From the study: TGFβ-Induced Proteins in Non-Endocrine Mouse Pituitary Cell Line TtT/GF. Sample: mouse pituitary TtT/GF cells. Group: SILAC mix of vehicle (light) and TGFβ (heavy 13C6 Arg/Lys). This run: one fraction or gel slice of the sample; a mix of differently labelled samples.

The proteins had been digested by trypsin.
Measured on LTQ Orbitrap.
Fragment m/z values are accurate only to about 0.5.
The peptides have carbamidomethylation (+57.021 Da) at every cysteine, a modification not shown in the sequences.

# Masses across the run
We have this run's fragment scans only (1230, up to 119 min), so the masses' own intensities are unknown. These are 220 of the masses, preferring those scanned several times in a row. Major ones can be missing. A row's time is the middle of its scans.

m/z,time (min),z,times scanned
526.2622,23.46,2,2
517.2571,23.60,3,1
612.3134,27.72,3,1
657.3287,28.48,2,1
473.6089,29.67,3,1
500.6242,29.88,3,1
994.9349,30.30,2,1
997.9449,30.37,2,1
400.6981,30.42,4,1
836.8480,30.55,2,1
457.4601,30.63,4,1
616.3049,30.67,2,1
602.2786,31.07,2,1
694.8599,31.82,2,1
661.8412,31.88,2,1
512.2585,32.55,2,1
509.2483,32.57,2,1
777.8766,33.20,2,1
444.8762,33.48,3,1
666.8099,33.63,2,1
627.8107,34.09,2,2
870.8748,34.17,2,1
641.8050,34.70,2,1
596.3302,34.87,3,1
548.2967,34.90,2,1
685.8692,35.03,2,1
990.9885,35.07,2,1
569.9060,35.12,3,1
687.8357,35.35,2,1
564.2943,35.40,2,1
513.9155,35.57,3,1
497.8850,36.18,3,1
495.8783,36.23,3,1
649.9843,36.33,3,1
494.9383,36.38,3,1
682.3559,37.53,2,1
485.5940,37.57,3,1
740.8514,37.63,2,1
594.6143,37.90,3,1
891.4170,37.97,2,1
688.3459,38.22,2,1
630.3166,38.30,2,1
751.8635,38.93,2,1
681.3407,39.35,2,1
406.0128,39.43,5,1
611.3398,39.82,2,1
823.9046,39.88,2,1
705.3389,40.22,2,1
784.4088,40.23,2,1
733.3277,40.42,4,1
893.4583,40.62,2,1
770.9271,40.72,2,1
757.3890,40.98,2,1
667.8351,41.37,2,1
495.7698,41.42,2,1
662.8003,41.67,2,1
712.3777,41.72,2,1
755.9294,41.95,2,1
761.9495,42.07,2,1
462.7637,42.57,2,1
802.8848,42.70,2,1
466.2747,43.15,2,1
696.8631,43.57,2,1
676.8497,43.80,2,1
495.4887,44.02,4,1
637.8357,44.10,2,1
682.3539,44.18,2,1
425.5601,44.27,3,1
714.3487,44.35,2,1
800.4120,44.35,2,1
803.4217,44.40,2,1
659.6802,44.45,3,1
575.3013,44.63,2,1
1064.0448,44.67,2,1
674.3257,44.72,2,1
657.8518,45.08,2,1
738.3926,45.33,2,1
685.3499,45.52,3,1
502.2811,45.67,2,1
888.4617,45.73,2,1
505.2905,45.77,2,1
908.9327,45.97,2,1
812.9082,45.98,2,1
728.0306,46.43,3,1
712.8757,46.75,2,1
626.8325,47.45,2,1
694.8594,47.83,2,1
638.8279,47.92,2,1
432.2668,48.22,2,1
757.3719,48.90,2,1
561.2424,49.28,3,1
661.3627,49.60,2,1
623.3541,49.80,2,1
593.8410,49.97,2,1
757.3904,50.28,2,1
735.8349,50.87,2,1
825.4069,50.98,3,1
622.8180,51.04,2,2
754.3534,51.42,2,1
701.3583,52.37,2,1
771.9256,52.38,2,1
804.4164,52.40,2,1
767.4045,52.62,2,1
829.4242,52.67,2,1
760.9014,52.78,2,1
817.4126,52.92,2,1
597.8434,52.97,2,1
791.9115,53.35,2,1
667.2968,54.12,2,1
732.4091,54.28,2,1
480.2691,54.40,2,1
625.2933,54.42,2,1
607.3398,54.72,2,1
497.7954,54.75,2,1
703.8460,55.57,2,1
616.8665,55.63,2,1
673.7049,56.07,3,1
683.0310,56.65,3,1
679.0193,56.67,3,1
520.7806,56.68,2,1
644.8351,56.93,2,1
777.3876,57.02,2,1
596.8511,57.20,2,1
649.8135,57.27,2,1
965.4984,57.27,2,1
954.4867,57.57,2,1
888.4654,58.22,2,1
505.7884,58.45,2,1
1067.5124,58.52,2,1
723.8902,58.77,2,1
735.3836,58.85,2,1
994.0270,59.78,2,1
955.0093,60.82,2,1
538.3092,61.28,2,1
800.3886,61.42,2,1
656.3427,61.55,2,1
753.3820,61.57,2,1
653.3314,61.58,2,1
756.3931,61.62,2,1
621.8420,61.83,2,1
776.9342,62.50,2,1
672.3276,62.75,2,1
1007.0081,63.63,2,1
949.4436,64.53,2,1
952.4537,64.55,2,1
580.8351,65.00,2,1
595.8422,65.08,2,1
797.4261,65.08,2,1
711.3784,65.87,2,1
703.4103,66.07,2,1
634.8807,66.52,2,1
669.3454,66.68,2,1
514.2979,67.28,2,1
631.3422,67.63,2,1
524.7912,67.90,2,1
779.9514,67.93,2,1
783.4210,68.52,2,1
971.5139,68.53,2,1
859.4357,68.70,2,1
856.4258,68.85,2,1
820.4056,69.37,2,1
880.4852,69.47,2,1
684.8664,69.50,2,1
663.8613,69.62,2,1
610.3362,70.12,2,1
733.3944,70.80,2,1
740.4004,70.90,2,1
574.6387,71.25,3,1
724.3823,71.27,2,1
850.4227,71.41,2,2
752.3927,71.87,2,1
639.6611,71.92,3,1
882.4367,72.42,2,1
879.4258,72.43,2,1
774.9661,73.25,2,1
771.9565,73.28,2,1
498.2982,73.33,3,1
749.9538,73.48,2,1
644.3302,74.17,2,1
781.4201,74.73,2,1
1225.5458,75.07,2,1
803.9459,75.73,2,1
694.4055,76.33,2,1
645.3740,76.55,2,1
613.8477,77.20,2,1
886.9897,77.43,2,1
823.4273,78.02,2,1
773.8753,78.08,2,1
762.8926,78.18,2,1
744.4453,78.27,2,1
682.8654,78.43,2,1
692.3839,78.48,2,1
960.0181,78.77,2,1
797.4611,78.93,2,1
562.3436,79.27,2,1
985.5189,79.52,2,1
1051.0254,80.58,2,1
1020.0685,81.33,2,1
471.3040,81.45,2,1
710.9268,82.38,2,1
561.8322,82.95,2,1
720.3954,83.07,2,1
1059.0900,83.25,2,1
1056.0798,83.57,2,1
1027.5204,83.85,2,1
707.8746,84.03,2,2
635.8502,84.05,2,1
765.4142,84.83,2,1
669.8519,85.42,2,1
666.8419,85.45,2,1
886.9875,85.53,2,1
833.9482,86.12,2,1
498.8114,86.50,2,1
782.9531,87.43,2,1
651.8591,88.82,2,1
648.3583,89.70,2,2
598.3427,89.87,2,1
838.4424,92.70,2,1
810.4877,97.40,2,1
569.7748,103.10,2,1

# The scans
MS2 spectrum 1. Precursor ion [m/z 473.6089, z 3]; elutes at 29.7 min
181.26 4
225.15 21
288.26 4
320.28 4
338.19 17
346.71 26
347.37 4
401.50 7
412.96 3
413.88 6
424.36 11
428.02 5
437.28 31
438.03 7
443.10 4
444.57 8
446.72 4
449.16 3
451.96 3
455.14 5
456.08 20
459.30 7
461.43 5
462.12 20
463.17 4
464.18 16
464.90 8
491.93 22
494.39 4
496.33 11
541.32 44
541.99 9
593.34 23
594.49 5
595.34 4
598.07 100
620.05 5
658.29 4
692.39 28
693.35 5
Fragment assignments: y1 +R[+6.0201] at 181.26; y4 +EAD at 496.33; y6 +PV at 692.39; y6^2+ at 346.71; y9^2+ +GVK[+6.0201] at 491.93; y10^2+ +V at 541.32; y11^2+ +L at 598.07; b2 +SH at 225.15; b3 +L at 338.19; b4 +V at 437.28; b5 +G at 494.39; b6 +V at 593.34; b8^2+ +K[+6.0201]P at 412.96; b9^2+ +V at 462.12; b12^2+ +EAD at 620.05; b3-H2O at 320.28; b6 isotope at 594.49; y6 isotope at 693.35
Best match: SHLVGVK[+6.0201]PVEADR[+6.0201] [99%]
Source protein: Protein transport protein Sec16A (Sec16a, E9QAT4)

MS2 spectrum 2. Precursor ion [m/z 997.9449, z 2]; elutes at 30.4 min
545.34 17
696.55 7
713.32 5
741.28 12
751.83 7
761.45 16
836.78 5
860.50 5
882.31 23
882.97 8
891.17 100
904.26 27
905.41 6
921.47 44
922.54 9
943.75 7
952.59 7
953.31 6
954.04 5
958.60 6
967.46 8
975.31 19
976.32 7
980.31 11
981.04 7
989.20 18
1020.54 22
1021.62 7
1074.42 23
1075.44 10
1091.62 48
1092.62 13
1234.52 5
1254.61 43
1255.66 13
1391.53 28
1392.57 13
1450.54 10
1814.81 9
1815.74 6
Fragment assignments: y4 at 545.34; y6 +SE at 761.45; y7 +C at 921.47; y8 +V at 1020.54; y9 +A at 1091.62; y10 +Y at 1254.61; y11 +H at 1391.53; y11^2+ at 696.55; y14^2+ +CTQ at 891.17; b6 at 741.28; b7 +Y at 904.26; b8 +A at 975.31; b9 +V at 1074.42; b10 +C at 1234.52; b12 +SE at 1450.54; b15 +HQV at 1814.81; a6 at 713.32; p-H2O^2+ at 989.20; b7 isotope at 905.41; y7 isotope at 922.54; b8 isotope at 976.32; y8 isotope at 1021.62; b9 isotope at 1075.44; y9 isotope at 1092.62; y10 isotope at 1255.66; y11 isotope at 1392.57; b15 isotope at 1815.74
Best match: VDCTQHYAVCSEHQVR[+6.0201] [99%]
Source protein: Thioredoxin domain-containing protein 5 (Txndc5, Q91W90)

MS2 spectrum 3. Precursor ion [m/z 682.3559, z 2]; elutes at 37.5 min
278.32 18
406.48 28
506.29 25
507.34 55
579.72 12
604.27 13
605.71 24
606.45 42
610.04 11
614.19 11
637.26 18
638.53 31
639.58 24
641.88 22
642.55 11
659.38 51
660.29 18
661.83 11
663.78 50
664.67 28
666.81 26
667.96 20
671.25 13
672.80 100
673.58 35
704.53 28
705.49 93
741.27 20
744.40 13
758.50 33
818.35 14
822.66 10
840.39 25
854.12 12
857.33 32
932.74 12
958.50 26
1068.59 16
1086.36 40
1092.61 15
Fragment assignments: y2 +PR[+6.0201] at 278.32; y3 +Q at 406.48; y4 +T at 507.34; y5 +V at 606.45; y6 +V at 705.49; y7 +I at 818.35; y8 +N at 932.74; y9 +C at 1092.61; b6 at 659.38; b7 +V at 758.50; b8 +V at 857.33; b9 +T at 958.50; b10 +Q at 1086.36; b7-NH3 at 741.27; b8-NH3 at 840.39; b10-H2O at 1068.59; b6 isotope at 660.29
Best match: AAECNIVVTQPR[+6.0201] [99%]
Source protein: ATP-dependent RNA helicase A (Dhx9, O70133)

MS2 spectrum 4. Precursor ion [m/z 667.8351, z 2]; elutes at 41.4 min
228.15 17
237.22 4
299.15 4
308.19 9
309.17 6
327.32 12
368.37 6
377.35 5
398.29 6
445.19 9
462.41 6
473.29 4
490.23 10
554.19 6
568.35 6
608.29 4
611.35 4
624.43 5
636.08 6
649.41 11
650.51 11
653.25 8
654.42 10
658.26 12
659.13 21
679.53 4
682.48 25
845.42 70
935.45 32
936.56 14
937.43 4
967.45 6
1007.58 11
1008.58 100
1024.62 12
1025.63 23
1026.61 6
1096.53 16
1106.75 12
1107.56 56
Fragment assignments: y4 at 368.37; y6 +EA at 568.35; y7 +N at 682.48; y8 +Y at 845.42; y9 +Y at 1008.58; y10 +V at 1107.56; y10^2+ at 554.19; y11^2+ +N at 611.35; b2 +IN at 228.15; b3 +V at 327.32; b4 +Y at 490.23; b5 +Y at 653.25; b8 +NEA at 967.45; b4-NH3 at 473.29; a3 at 299.15; a4 at 462.41; p-H2O^2+ at 659.13
Best match: INVYYNEATGGK[+6.0201] [99%]
Source protein: Tubulin beta-4B chain (Tubb4b, P68372)

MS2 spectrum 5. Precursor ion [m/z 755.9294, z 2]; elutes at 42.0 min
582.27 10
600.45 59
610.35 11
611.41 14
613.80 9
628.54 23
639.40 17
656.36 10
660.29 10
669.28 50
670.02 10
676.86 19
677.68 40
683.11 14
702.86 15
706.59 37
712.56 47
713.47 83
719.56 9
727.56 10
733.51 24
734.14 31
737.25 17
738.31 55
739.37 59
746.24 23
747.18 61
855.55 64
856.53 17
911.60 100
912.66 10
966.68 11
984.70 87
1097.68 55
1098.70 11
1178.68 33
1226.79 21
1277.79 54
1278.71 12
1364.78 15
Fragment assignments: y6 at 600.45; y8 +VR at 855.55; y9 +E at 984.70; y10 +I at 1097.68; y11 +E at 1226.79; y13^2+ +GQ at 706.59; b6 at 656.36; b8 +VR at 911.60; b11 +PGI at 1178.68; b12 +V at 1277.79; b13 +S at 1364.78; b13^2+ at 683.11; y9-H2O at 966.68; b6-NH3 at 639.40; p-H2O^2+ at 747.18; y8 isotope at 856.53; b8 isotope at 912.66; y10 isotope at 1098.70; b12 isotope at 1278.71
Best match: VGQEIEVRPGIVSK [99%]
Source protein: Eukaryotic translation initiation factor 2 subunit 3, X-linked (Eif2s3x, Q9Z0N1) (or a close relative)

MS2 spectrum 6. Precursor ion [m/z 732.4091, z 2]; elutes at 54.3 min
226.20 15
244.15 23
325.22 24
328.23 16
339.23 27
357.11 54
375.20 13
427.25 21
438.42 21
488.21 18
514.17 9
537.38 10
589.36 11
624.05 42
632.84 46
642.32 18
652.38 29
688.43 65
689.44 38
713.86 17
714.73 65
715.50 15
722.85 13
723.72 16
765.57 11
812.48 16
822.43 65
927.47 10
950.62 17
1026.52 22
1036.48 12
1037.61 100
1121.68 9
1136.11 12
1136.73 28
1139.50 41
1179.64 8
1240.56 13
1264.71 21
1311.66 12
Fragment assignments: y3 +TAK[+6.0201] at 325.22; y4 +L at 438.42; y5 +V at 537.38; y6 +D at 652.38; y7 +L at 765.57; y8 +G at 822.43; y9 +Q at 950.62; y10 +S at 1037.61; y11 +V at 1136.73; y12 +Q at 1264.71; y12^2+ at 632.84; b3 +AQQ at 328.23; b4 +V at 427.25; b5 +S at 514.17; b6 +Q at 642.32; b8 +GL at 812.48; b9 +D at 927.47; b10 +V at 1026.52; b11 +L at 1139.50; b12 +T at 1240.56; b13 +A at 1311.66; y12-H2O^2+ at 624.05; b11-H2O at 1121.68; p-H2O^2+ at 723.72
Best match: AQQVSQGLDVLTAK[+6.0201] [99%]
Source protein: Vinculin (Vcl, Q64727)

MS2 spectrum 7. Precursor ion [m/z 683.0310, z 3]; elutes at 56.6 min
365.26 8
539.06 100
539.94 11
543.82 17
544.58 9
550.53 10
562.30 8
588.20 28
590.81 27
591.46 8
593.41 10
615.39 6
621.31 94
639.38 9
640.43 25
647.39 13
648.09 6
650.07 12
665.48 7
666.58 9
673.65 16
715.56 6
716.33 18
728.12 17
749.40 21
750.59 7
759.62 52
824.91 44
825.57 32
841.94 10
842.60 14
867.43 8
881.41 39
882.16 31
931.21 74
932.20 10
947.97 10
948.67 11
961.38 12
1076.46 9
Fragment assignments: y3 +PDK[+6.0201] at 365.26; y5 +PM at 593.41; y7 +GV at 749.40; y9 +PD at 961.38; y10^2+ +R[+6.0201] at 562.30; y11^2+ +G at 590.81; y12^2+ +L at 647.39; y13^2+ +H at 716.33; y14^2+ +S at 759.62; y15^2+ +M at 824.91; y15^3+ at 550.53; y16^2+ +L at 881.41; y17^2+ +V at 931.21; y17^3+ at 621.31; b8 at 867.43; b10^2+ +GR[+6.0201] at 543.82; b12^2+ +PD at 650.07; b14^2+ +GV at 728.12; b16^2+ +PM at 841.94; b18^2+ +PD at 947.97; y16^3+ or b17-H2O^3+ at 588.20; y7 isotope at 750.59
Best match: SVVLMSHLGR[+6.0201]PDGVPMPDK[+6.0201] [99%]
Source protein: Phosphoglycerate kinase 1 (Pgk1, P09411)

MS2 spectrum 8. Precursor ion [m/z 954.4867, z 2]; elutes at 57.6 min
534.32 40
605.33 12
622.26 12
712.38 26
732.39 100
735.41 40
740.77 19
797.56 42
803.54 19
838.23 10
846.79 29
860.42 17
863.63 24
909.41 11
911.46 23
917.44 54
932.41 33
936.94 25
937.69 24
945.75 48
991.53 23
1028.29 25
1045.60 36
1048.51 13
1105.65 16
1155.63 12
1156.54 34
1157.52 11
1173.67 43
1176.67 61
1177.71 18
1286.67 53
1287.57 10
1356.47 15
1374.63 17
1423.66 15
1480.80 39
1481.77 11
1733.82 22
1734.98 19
Fragment assignments: y4 at 534.32; y6 +PT at 732.39; y7 +A at 803.54; y8 +G at 860.42; y9 +G at 917.44; y10 +Q at 1045.60; y11 +Q at 1173.67; y12 +L at 1286.67; y13 +H at 1423.66; y13^2+ at 712.38; y14 +G at 1480.80; y14^2+ at 740.77; y15^2+ +L at 797.56; b6 at 622.26; b7 +L at 735.41; b8 +Q at 863.63; b9 +Q at 991.53; b10 +G at 1048.51; b11 +G at 1105.65; b12 +A at 1176.67; b14 +PT at 1374.63; b17 +PFD at 1733.82; y11-H2O at 1155.63; y16-H2O^2+ at 838.23; b6-NH3 at 605.33; p-H2O^2+ at 945.75; b12 isotope at 1177.71; y12 isotope at 1287.57; y14 isotope at 1481.77; b17 isotope at 1734.98
Best match: TNVLGHLQQGGAPTPFDR [99%]
Source protein: ATP-dependent 6-phosphofructokinase, liver type (Pfkl, P12382)

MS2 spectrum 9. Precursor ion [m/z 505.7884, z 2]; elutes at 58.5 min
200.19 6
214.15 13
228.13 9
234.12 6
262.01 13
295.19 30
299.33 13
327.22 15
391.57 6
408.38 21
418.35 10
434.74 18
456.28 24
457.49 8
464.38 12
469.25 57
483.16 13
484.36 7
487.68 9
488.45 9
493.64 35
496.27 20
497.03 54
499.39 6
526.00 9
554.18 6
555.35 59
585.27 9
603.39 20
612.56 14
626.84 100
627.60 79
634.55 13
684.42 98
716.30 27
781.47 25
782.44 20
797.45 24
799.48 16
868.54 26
Fragment assignments: y2 +NR[+6.0201] at 295.19; y3 +L at 408.38; y4 +F at 555.35; y5 +E at 684.42; y6 +L at 797.45; y7 +A at 868.54; y7^2+ at 434.74; b3 +AAA at 214.15; b4 +L at 327.22; b5 +E at 456.28; b6 +F at 603.39; b7 +L at 716.30; b6-H2O at 585.27; p-H2O^2+ at 497.03
Best match: AAALEFLNR[+6.0201] [99%]
Source protein: Stress-induced-phosphoprotein 1 (Stip1, Q60864)

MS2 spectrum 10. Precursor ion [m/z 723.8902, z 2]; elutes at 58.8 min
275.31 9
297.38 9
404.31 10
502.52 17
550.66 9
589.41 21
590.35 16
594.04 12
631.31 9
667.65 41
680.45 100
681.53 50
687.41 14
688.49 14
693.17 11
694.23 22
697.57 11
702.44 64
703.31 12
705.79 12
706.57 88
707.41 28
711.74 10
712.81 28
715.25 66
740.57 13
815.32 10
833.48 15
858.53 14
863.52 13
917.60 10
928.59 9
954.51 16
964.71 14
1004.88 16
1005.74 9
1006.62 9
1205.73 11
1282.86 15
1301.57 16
Fragment assignments: y2 +QK at 275.31; y5 +SNL at 589.41; y6 +L at 702.44; y8 +SQ at 917.60; y12^2+ at 667.65; b8 at 858.53; y11-H2O^2+ at 594.04; b9-NH3 at 928.59; p-H2O^2+ at 715.25; y6 isotope at 703.31
Best match: IESLSSQLSNLQK [99%]
Source protein: Lamin-B1 (Lmnb1, P14733)

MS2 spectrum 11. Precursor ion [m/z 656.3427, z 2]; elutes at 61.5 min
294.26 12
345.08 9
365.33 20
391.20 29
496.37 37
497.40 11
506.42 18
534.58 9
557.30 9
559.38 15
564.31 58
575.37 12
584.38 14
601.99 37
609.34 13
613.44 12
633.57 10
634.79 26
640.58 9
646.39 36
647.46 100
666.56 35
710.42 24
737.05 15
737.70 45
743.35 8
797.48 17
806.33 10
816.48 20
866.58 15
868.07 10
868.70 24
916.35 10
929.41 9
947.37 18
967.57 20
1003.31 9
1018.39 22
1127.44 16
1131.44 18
Fragment assignments: y2 +LR[+6.0201] at 294.26; y3 +A at 365.33; y4 +M at 496.37; y5 +L at 609.34; y6 +G at 666.56; y7 +A at 737.70; y8 +E at 866.58; y9 +T at 967.57; y10 +C at 1127.44; y10^2+ at 564.31; b3 +AIC at 345.08; b5 +TE at 575.37; b6 +A at 646.39; b8 +GL at 816.48; b9 +M at 947.37; b10 +A at 1018.39; b11 +L at 1131.44; b5-H2O at 557.30; b9-H2O at 929.41; p-H2O^2+ at 647.46; y4 isotope at 497.40
Best match: AICTEAGLMALR[+6.0201] [99%]
Source protein: 26S proteasome regulatory subunit 4 (Psmc1, P62192)

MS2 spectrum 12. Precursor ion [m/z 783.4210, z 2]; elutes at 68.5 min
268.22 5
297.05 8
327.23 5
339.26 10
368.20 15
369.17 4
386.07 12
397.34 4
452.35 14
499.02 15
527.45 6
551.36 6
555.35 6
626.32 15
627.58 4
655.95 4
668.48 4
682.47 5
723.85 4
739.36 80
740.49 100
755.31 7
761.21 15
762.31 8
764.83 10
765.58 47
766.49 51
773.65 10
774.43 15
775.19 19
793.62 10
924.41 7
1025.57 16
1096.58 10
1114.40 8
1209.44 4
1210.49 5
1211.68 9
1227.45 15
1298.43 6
Fragment assignments: y2 +SR[+6.0201] at 268.22; y3 +A at 339.26; y4 +L at 452.35; y5 +V at 551.36; y7 +NQ at 793.62; y7^2+ at 397.34; y8 +M at 924.41; y9 +T at 1025.57; y10 +A at 1096.58; y11 +D at 1211.68; y12^2+ +V at 655.95; b8 at 773.65; b11 +NQV at 1114.40; b12 +L at 1227.45; y13-H2O^2+ at 682.47; b8-H2O at 755.31; b12-NH3 at 1210.49; a4 at 327.23; p-H2O^2+ at 774.43
Best match: LAAVDATMNQVLASR[+6.0201] [99%]
Source protein: a variant or close relative of Protein disulfide-isomerase A6 (Pdia6, Q922R8)

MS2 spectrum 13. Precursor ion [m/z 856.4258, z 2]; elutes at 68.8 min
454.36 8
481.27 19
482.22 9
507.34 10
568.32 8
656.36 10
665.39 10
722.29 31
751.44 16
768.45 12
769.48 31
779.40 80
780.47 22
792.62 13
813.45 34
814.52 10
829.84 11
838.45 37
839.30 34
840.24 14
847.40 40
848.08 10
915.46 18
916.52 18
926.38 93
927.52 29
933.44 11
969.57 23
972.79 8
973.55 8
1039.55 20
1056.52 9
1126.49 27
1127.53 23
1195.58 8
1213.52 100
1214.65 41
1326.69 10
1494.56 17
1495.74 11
Fragment assignments: y5 at 507.34; y7 +GT at 665.39; y8 +G at 722.29; y9 +G at 779.40; y10 +F at 926.38; y11 +L at 1039.55; y12 +S at 1126.49; y13 +S at 1213.52; y14 +I at 1326.69; b9 at 933.44; b16 at 1494.56; y13-H2O at 1195.58; b5-H2O at 481.27; b6-H2O at 568.32; b7-NH3 at 656.36; b8-H2O at 768.45; b9-H2O at 915.46; b9-NH3 at 916.52; p-H2O^2+ at 847.40; y9 isotope at 780.47; y10 isotope at 927.52; y12 isotope at 1127.53; y13 isotope at 1214.65; b16 isotope at 1495.74
Best match: LGNTISSLFGGGTSSDAK [99%]
Source protein: Hypoxia up-regulated protein 1 (Hyou1, Q9JKR6)

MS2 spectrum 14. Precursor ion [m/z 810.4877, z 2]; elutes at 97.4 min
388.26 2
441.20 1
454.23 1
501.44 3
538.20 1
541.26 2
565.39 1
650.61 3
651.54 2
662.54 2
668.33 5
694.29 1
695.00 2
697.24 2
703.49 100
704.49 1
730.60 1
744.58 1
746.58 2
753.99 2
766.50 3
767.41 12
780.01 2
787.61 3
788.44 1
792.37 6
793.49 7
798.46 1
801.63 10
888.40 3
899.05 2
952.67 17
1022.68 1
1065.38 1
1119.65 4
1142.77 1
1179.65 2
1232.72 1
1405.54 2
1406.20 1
Fragment assignments: y3 +QLK at 388.26; y4 +L at 501.44; y8 at 952.67; y10 +NL at 1179.65; y12^2+ +PE at 703.49; y13^2+ +T at 753.99; b6 at 668.33; b10 at 1119.65; p-H2O^2+ at 801.63
Best match: ITPENLPQILLQLK [99%]
Source protein: Matrin-3 (Matr3, Q8K310)

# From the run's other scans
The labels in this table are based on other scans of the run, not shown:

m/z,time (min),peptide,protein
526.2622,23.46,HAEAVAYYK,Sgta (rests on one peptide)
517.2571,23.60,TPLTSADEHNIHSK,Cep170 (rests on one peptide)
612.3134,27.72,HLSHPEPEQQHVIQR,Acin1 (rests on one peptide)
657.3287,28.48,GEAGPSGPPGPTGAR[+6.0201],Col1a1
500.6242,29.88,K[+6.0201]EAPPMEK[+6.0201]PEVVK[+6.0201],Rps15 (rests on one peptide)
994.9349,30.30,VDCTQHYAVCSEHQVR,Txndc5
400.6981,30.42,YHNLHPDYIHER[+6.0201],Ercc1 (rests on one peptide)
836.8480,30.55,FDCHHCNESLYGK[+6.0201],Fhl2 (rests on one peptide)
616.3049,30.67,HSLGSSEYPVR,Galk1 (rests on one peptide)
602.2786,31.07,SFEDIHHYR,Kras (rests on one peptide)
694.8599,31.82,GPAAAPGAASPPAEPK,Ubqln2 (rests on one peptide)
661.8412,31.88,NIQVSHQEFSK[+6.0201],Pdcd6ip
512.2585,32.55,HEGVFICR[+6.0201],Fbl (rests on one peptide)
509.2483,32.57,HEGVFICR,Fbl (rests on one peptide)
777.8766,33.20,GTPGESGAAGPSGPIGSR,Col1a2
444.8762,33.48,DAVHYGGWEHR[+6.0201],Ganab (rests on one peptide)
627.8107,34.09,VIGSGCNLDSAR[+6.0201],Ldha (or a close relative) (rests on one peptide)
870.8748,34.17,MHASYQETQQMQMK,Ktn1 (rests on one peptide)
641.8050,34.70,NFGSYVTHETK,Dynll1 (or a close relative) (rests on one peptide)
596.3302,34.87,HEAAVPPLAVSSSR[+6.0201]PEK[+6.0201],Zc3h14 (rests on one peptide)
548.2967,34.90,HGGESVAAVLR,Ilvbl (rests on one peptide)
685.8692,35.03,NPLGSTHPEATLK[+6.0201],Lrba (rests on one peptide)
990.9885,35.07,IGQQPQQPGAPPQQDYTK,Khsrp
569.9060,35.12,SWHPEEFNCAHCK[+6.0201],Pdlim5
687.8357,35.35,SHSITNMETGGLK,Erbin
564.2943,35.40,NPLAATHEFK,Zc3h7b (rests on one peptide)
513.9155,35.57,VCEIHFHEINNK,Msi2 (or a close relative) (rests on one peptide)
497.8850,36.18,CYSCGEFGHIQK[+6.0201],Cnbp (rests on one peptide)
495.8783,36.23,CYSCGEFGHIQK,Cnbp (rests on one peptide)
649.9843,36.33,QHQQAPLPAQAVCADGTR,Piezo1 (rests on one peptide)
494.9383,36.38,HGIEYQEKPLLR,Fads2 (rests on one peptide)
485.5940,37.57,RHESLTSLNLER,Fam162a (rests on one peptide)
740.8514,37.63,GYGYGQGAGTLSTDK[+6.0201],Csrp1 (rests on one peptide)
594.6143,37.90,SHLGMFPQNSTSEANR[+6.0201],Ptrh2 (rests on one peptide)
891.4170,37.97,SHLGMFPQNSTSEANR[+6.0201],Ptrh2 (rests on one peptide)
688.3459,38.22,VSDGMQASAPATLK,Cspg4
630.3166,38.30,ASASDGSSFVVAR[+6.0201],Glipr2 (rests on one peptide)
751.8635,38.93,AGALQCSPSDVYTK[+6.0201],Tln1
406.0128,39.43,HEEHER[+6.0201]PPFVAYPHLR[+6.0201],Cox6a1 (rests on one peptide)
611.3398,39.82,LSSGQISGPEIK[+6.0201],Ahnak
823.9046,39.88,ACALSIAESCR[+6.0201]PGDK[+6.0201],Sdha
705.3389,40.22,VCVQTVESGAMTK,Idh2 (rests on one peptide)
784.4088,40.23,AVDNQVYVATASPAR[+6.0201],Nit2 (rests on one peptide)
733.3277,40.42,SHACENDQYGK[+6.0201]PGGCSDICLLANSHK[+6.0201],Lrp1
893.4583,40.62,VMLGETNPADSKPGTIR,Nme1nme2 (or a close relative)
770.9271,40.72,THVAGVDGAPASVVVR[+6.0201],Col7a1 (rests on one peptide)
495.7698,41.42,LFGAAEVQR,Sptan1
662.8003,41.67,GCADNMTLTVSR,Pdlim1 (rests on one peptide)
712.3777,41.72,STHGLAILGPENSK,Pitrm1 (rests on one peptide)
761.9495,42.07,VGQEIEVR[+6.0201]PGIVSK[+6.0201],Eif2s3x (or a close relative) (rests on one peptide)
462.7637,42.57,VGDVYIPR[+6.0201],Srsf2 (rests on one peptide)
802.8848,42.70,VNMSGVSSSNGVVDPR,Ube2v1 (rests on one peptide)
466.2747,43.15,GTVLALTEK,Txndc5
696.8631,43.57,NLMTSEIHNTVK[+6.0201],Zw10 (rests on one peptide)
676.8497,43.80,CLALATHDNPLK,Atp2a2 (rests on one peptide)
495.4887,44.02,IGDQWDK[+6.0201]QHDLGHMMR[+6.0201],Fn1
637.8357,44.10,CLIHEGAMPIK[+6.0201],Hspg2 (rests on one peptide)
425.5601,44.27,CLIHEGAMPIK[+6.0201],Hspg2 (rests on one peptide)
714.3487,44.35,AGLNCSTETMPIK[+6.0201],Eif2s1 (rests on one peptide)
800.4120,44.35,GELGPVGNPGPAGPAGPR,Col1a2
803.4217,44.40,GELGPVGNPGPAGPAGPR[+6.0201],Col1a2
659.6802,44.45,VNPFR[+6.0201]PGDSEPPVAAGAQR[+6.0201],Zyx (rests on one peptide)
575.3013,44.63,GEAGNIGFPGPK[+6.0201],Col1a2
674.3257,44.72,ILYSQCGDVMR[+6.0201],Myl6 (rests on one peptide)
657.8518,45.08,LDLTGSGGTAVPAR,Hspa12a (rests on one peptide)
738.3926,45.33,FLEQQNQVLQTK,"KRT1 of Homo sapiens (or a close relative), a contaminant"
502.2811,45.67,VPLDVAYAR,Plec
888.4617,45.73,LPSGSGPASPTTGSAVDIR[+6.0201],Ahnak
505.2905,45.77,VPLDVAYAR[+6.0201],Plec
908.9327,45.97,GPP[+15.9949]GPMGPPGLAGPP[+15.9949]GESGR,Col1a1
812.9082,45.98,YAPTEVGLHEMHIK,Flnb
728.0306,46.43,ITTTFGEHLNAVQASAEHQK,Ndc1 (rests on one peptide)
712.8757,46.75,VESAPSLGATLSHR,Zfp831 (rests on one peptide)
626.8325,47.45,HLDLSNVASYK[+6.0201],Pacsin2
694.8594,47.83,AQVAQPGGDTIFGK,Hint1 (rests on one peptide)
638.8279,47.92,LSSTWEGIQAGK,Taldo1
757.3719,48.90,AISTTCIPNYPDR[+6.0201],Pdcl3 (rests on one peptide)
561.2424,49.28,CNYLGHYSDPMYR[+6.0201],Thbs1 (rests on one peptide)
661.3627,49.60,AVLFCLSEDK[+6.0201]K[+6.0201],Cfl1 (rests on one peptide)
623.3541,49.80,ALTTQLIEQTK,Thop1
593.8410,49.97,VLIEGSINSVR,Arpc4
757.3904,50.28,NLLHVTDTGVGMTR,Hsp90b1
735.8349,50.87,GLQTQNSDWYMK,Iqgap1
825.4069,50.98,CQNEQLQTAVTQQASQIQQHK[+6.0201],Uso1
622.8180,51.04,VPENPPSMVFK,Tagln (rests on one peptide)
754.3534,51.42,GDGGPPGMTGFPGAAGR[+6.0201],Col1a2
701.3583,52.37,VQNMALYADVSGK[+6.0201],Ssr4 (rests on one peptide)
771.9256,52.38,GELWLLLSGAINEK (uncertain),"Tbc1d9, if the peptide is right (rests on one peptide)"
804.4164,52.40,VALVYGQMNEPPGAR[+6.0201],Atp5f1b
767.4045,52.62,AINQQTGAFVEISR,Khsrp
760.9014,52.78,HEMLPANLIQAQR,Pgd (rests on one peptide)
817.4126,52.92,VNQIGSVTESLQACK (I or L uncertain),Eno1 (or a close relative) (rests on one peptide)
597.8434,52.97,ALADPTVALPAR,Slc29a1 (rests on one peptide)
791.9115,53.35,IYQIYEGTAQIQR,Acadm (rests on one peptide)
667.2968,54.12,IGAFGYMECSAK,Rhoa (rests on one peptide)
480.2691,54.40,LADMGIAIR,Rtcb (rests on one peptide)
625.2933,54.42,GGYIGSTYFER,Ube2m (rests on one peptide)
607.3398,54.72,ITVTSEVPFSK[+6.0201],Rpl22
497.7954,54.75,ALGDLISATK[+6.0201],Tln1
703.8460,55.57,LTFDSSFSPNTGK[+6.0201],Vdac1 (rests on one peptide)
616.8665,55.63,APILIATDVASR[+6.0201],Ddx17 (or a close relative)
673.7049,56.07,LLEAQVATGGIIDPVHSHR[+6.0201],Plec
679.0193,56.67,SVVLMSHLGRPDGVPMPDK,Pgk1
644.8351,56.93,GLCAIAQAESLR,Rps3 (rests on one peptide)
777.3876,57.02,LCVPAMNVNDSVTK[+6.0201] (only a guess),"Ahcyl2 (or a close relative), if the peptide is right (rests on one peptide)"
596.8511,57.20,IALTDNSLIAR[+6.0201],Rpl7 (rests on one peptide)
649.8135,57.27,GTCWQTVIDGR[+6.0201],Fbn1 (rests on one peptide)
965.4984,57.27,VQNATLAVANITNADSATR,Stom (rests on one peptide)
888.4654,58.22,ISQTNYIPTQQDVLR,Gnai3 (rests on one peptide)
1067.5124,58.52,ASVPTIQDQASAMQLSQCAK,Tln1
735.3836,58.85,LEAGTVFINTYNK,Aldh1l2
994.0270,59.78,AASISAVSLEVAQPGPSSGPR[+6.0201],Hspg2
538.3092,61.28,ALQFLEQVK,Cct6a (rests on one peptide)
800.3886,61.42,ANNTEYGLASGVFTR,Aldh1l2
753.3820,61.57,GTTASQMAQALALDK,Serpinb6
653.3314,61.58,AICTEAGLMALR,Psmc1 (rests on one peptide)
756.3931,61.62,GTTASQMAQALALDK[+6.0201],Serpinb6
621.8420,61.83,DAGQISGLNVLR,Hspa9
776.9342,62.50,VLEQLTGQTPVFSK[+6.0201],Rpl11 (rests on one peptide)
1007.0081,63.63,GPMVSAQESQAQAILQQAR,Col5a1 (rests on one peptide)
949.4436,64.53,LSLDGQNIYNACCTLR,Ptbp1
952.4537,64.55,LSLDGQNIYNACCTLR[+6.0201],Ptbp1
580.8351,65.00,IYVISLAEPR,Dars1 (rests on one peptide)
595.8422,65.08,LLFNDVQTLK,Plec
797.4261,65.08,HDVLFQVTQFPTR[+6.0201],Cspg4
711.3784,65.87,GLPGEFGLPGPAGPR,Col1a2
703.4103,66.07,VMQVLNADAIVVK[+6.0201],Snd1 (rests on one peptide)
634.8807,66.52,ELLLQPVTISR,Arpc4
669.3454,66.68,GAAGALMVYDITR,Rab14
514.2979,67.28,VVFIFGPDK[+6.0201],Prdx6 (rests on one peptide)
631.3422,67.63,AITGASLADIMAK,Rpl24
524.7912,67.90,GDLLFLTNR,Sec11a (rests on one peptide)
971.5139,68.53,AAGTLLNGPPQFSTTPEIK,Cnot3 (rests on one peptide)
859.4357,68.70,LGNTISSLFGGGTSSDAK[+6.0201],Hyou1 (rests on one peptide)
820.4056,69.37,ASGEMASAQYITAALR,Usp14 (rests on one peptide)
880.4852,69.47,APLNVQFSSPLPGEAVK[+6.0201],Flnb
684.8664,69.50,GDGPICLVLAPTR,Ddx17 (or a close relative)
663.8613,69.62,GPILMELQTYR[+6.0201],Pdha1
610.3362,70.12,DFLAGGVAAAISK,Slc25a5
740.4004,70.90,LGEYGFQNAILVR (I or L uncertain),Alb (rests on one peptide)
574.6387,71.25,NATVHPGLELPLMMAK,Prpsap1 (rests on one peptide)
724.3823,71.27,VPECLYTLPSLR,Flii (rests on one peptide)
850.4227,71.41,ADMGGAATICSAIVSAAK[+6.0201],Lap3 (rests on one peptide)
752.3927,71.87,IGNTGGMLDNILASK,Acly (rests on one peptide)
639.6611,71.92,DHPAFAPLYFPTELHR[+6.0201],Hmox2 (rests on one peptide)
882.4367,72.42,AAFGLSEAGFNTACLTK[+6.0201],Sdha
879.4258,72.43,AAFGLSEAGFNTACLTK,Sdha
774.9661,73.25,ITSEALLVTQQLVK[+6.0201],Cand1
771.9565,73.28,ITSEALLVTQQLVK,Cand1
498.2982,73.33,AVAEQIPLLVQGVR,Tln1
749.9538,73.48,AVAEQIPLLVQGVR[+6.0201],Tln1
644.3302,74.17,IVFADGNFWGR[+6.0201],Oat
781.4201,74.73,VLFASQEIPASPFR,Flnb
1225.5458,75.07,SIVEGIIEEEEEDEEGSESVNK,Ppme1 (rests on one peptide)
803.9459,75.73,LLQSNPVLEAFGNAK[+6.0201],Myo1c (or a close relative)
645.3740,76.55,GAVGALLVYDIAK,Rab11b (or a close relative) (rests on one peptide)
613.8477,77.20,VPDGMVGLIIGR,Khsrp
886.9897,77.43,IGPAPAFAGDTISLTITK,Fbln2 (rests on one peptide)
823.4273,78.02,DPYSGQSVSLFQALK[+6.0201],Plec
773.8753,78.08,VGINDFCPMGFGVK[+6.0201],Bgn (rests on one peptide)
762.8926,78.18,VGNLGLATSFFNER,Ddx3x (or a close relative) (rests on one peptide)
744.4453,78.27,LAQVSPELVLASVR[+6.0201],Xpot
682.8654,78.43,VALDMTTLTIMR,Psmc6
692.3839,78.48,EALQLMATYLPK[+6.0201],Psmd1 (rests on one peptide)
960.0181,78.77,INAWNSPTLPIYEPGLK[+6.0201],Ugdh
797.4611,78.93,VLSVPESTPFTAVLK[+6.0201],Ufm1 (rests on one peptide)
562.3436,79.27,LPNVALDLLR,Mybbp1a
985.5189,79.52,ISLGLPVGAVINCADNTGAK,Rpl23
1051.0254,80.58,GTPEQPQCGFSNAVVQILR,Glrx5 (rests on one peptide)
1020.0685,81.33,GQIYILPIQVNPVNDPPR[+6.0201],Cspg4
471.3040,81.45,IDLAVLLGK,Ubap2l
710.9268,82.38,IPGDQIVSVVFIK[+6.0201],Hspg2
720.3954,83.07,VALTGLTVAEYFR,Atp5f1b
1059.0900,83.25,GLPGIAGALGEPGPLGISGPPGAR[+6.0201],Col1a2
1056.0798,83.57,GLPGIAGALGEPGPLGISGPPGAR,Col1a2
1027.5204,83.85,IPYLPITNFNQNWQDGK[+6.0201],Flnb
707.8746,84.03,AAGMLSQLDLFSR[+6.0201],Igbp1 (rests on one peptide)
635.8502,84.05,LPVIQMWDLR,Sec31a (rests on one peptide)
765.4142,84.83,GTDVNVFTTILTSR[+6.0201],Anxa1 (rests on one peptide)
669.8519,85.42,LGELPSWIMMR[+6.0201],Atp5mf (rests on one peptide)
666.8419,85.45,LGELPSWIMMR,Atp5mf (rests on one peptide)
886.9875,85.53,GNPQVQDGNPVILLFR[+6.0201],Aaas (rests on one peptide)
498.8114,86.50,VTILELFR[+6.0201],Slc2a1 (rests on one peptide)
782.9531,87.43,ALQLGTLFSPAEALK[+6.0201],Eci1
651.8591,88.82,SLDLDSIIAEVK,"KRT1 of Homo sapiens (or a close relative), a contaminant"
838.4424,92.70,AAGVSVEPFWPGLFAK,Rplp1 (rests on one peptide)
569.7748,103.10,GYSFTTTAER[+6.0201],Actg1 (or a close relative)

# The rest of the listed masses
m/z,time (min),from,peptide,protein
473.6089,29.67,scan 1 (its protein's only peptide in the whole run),SHLVGVK[+6.0201]PVEADR[+6.0201],Sec16a (rests on one peptide)
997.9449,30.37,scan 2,VDCTQHYAVCSEHQVR[+6.0201],Txndc5
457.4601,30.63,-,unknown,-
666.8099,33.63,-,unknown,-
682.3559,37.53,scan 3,AAECNIVVTQPR[+6.0201],Dhx9
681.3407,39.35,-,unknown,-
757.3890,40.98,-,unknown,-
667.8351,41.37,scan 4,INVYYNEATGGK[+6.0201],Tubb4b
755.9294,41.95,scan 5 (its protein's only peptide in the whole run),VGQEIEVRPGIVSK,Eif2s3x (or a close relative) (rests on one peptide)
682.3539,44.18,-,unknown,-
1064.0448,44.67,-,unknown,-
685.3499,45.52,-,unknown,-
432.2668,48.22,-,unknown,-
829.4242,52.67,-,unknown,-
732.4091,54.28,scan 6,AQQVSQGLDVLTAK[+6.0201],Vcl
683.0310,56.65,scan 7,SVVLMSHLGR[+6.0201]PDGVPMPDK[+6.0201],Pgk1
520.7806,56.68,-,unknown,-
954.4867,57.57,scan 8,TNVLGHLQQGGAPTPFDR,Pfkl
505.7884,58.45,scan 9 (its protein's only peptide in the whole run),AAALEFLNR[+6.0201],Stip1 (rests on one peptide)
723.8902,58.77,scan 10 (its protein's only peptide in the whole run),IESLSSQLSNLQK,Lmnb1 (rests on one peptide)
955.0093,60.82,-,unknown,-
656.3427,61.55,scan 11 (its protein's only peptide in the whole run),AICTEAGLMALR[+6.0201],Psmc1 (rests on one peptide)
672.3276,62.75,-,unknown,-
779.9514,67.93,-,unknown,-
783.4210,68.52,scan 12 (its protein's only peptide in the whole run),LAAVDATMNQVLASR[+6.0201],a variant or close relative of Pdia6 (rests on one peptide)
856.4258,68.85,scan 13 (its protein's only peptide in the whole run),LGNTISSLFGGGTSSDAK,Hyou1 (rests on one peptide)
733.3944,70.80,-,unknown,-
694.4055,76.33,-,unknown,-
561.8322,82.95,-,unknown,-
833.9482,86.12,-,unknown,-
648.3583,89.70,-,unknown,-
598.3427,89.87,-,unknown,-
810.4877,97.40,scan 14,ITPENLPQILLQLK,Matr3

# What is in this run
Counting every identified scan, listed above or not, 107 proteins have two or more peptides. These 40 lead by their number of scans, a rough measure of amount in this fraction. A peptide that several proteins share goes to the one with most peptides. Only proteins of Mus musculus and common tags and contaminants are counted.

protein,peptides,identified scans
"Plectin (Plec, Q9QXS1)",17,26
"Collagen alpha-2(I) chain (Col1a2, Q01149)",11,16
"Talin-1 (Tln1, P26039)",9,16
"Filamin-B (Flnb, Q80X90)",9,14
"Collagen alpha-1(I) chain (Col1a1, P11087)",9,14
"Filamin-A (Flna, Q8BTM8)",8,11
"AHNAK nucleoprotein (Ahnak, E9Q616)",8,11
"Fibronectin (Fn1, P11276)",7,11
"Actin, cytoplasmic 2 (Actg1, P63260) (or a close relative)",2,11
"Phosphoglycerate kinase 1 (Pgk1, P09411)",4,10
"Prolow-density lipoprotein receptor-related protein 1 (Lrp1, Q91ZX7)",5,9
"Endoplasmin (Hsp90b1, P08113)",2,9
"Vinculin (Vcl, Q64727)",6,8
"Delta-1-pyrroline-5-carboxylate synthase (Aldh18a1, Q9Z110)",5,8
"ATP-dependent 6-phosphofructokinase, liver type (Pfkl, P12382)",3,8
"Basement membrane-specific heparan sulfate proteoglycan core protein (Hspg2, E9PZ16)",4,7
"Cytoplasmic dynein 1 heavy chain 1 (Dync1h1, Q9JHU4)",3,6
"Chondroitin sulfate proteoglycan 4 (Cspg4, Q8VHY0)",3,6
"Histone H4 (H4c1, P62806)",2,6
"ATP synthase F(1) complex catalytic subunit beta, mitochondrial (Atp5f1b, P56480)",4,5
"Unconventional myosin-Ic (Myo1c, Q9WTI7)",3,5
"Actin-related protein 2/3 complex subunit 4 (Arpc4, P59999)",3,5
"Far upstream element-binding protein 2 (Khsrp, Q3U0V1)",3,5
"General vesicular transport factor p115 (Uso1, Q9Z1Z0)",2,5
"Peroxiredoxin-5, mitochondrial (Prdx5, P99029)",2,5
"PDZ and LIM domain protein 5 (Pdlim5, Q8CI51)",2,5
"Elongation factor 2 (Eef2, P58252)",3,4
"Stress-70 protein, mitochondrial (Hspa9, P38647)",3,4
"Myoferlin (Myof, Q69ZN7)",3,4
"Moesin (Msn, P26041)",3,4
"Keratin, type I cytoskeletal 10 (KRT10, P13645, Homo sapiens), a common contaminant",3,4
"ADP/ATP translocase 2 (Slc25a5, P51881)",2,4
"Thioredoxin domain-containing protein 5 (Txndc5, Q91W90)",2,4
"Mitochondrial 10-formyltetrahydrofolate dehydrogenase (Aldh1l2, Q8K009)",2,4
"Myb-binding protein 1A (Mybbp1a, Q7TPV4)",2,4
"Succinate dehydrogenase [ubiquinone] flavoprotein subunit, mitochondrial (Sdha, Q8K2B3)",2,4
"Zinc finger CCCH-type antiviral protein 1 (Zc3hav1, Q3UPF5)",2,4
"Probable ATP-dependent RNA helicase DDX17 (Ddx17, Q501J6) (or a close relative)",2,4
"Peptidyl-prolyl cis-trans isomerase B (Ppib, P24369)",2,4
"Polypyrimidine tract-binding protein 1 (Ptbp1, P17225)",2,4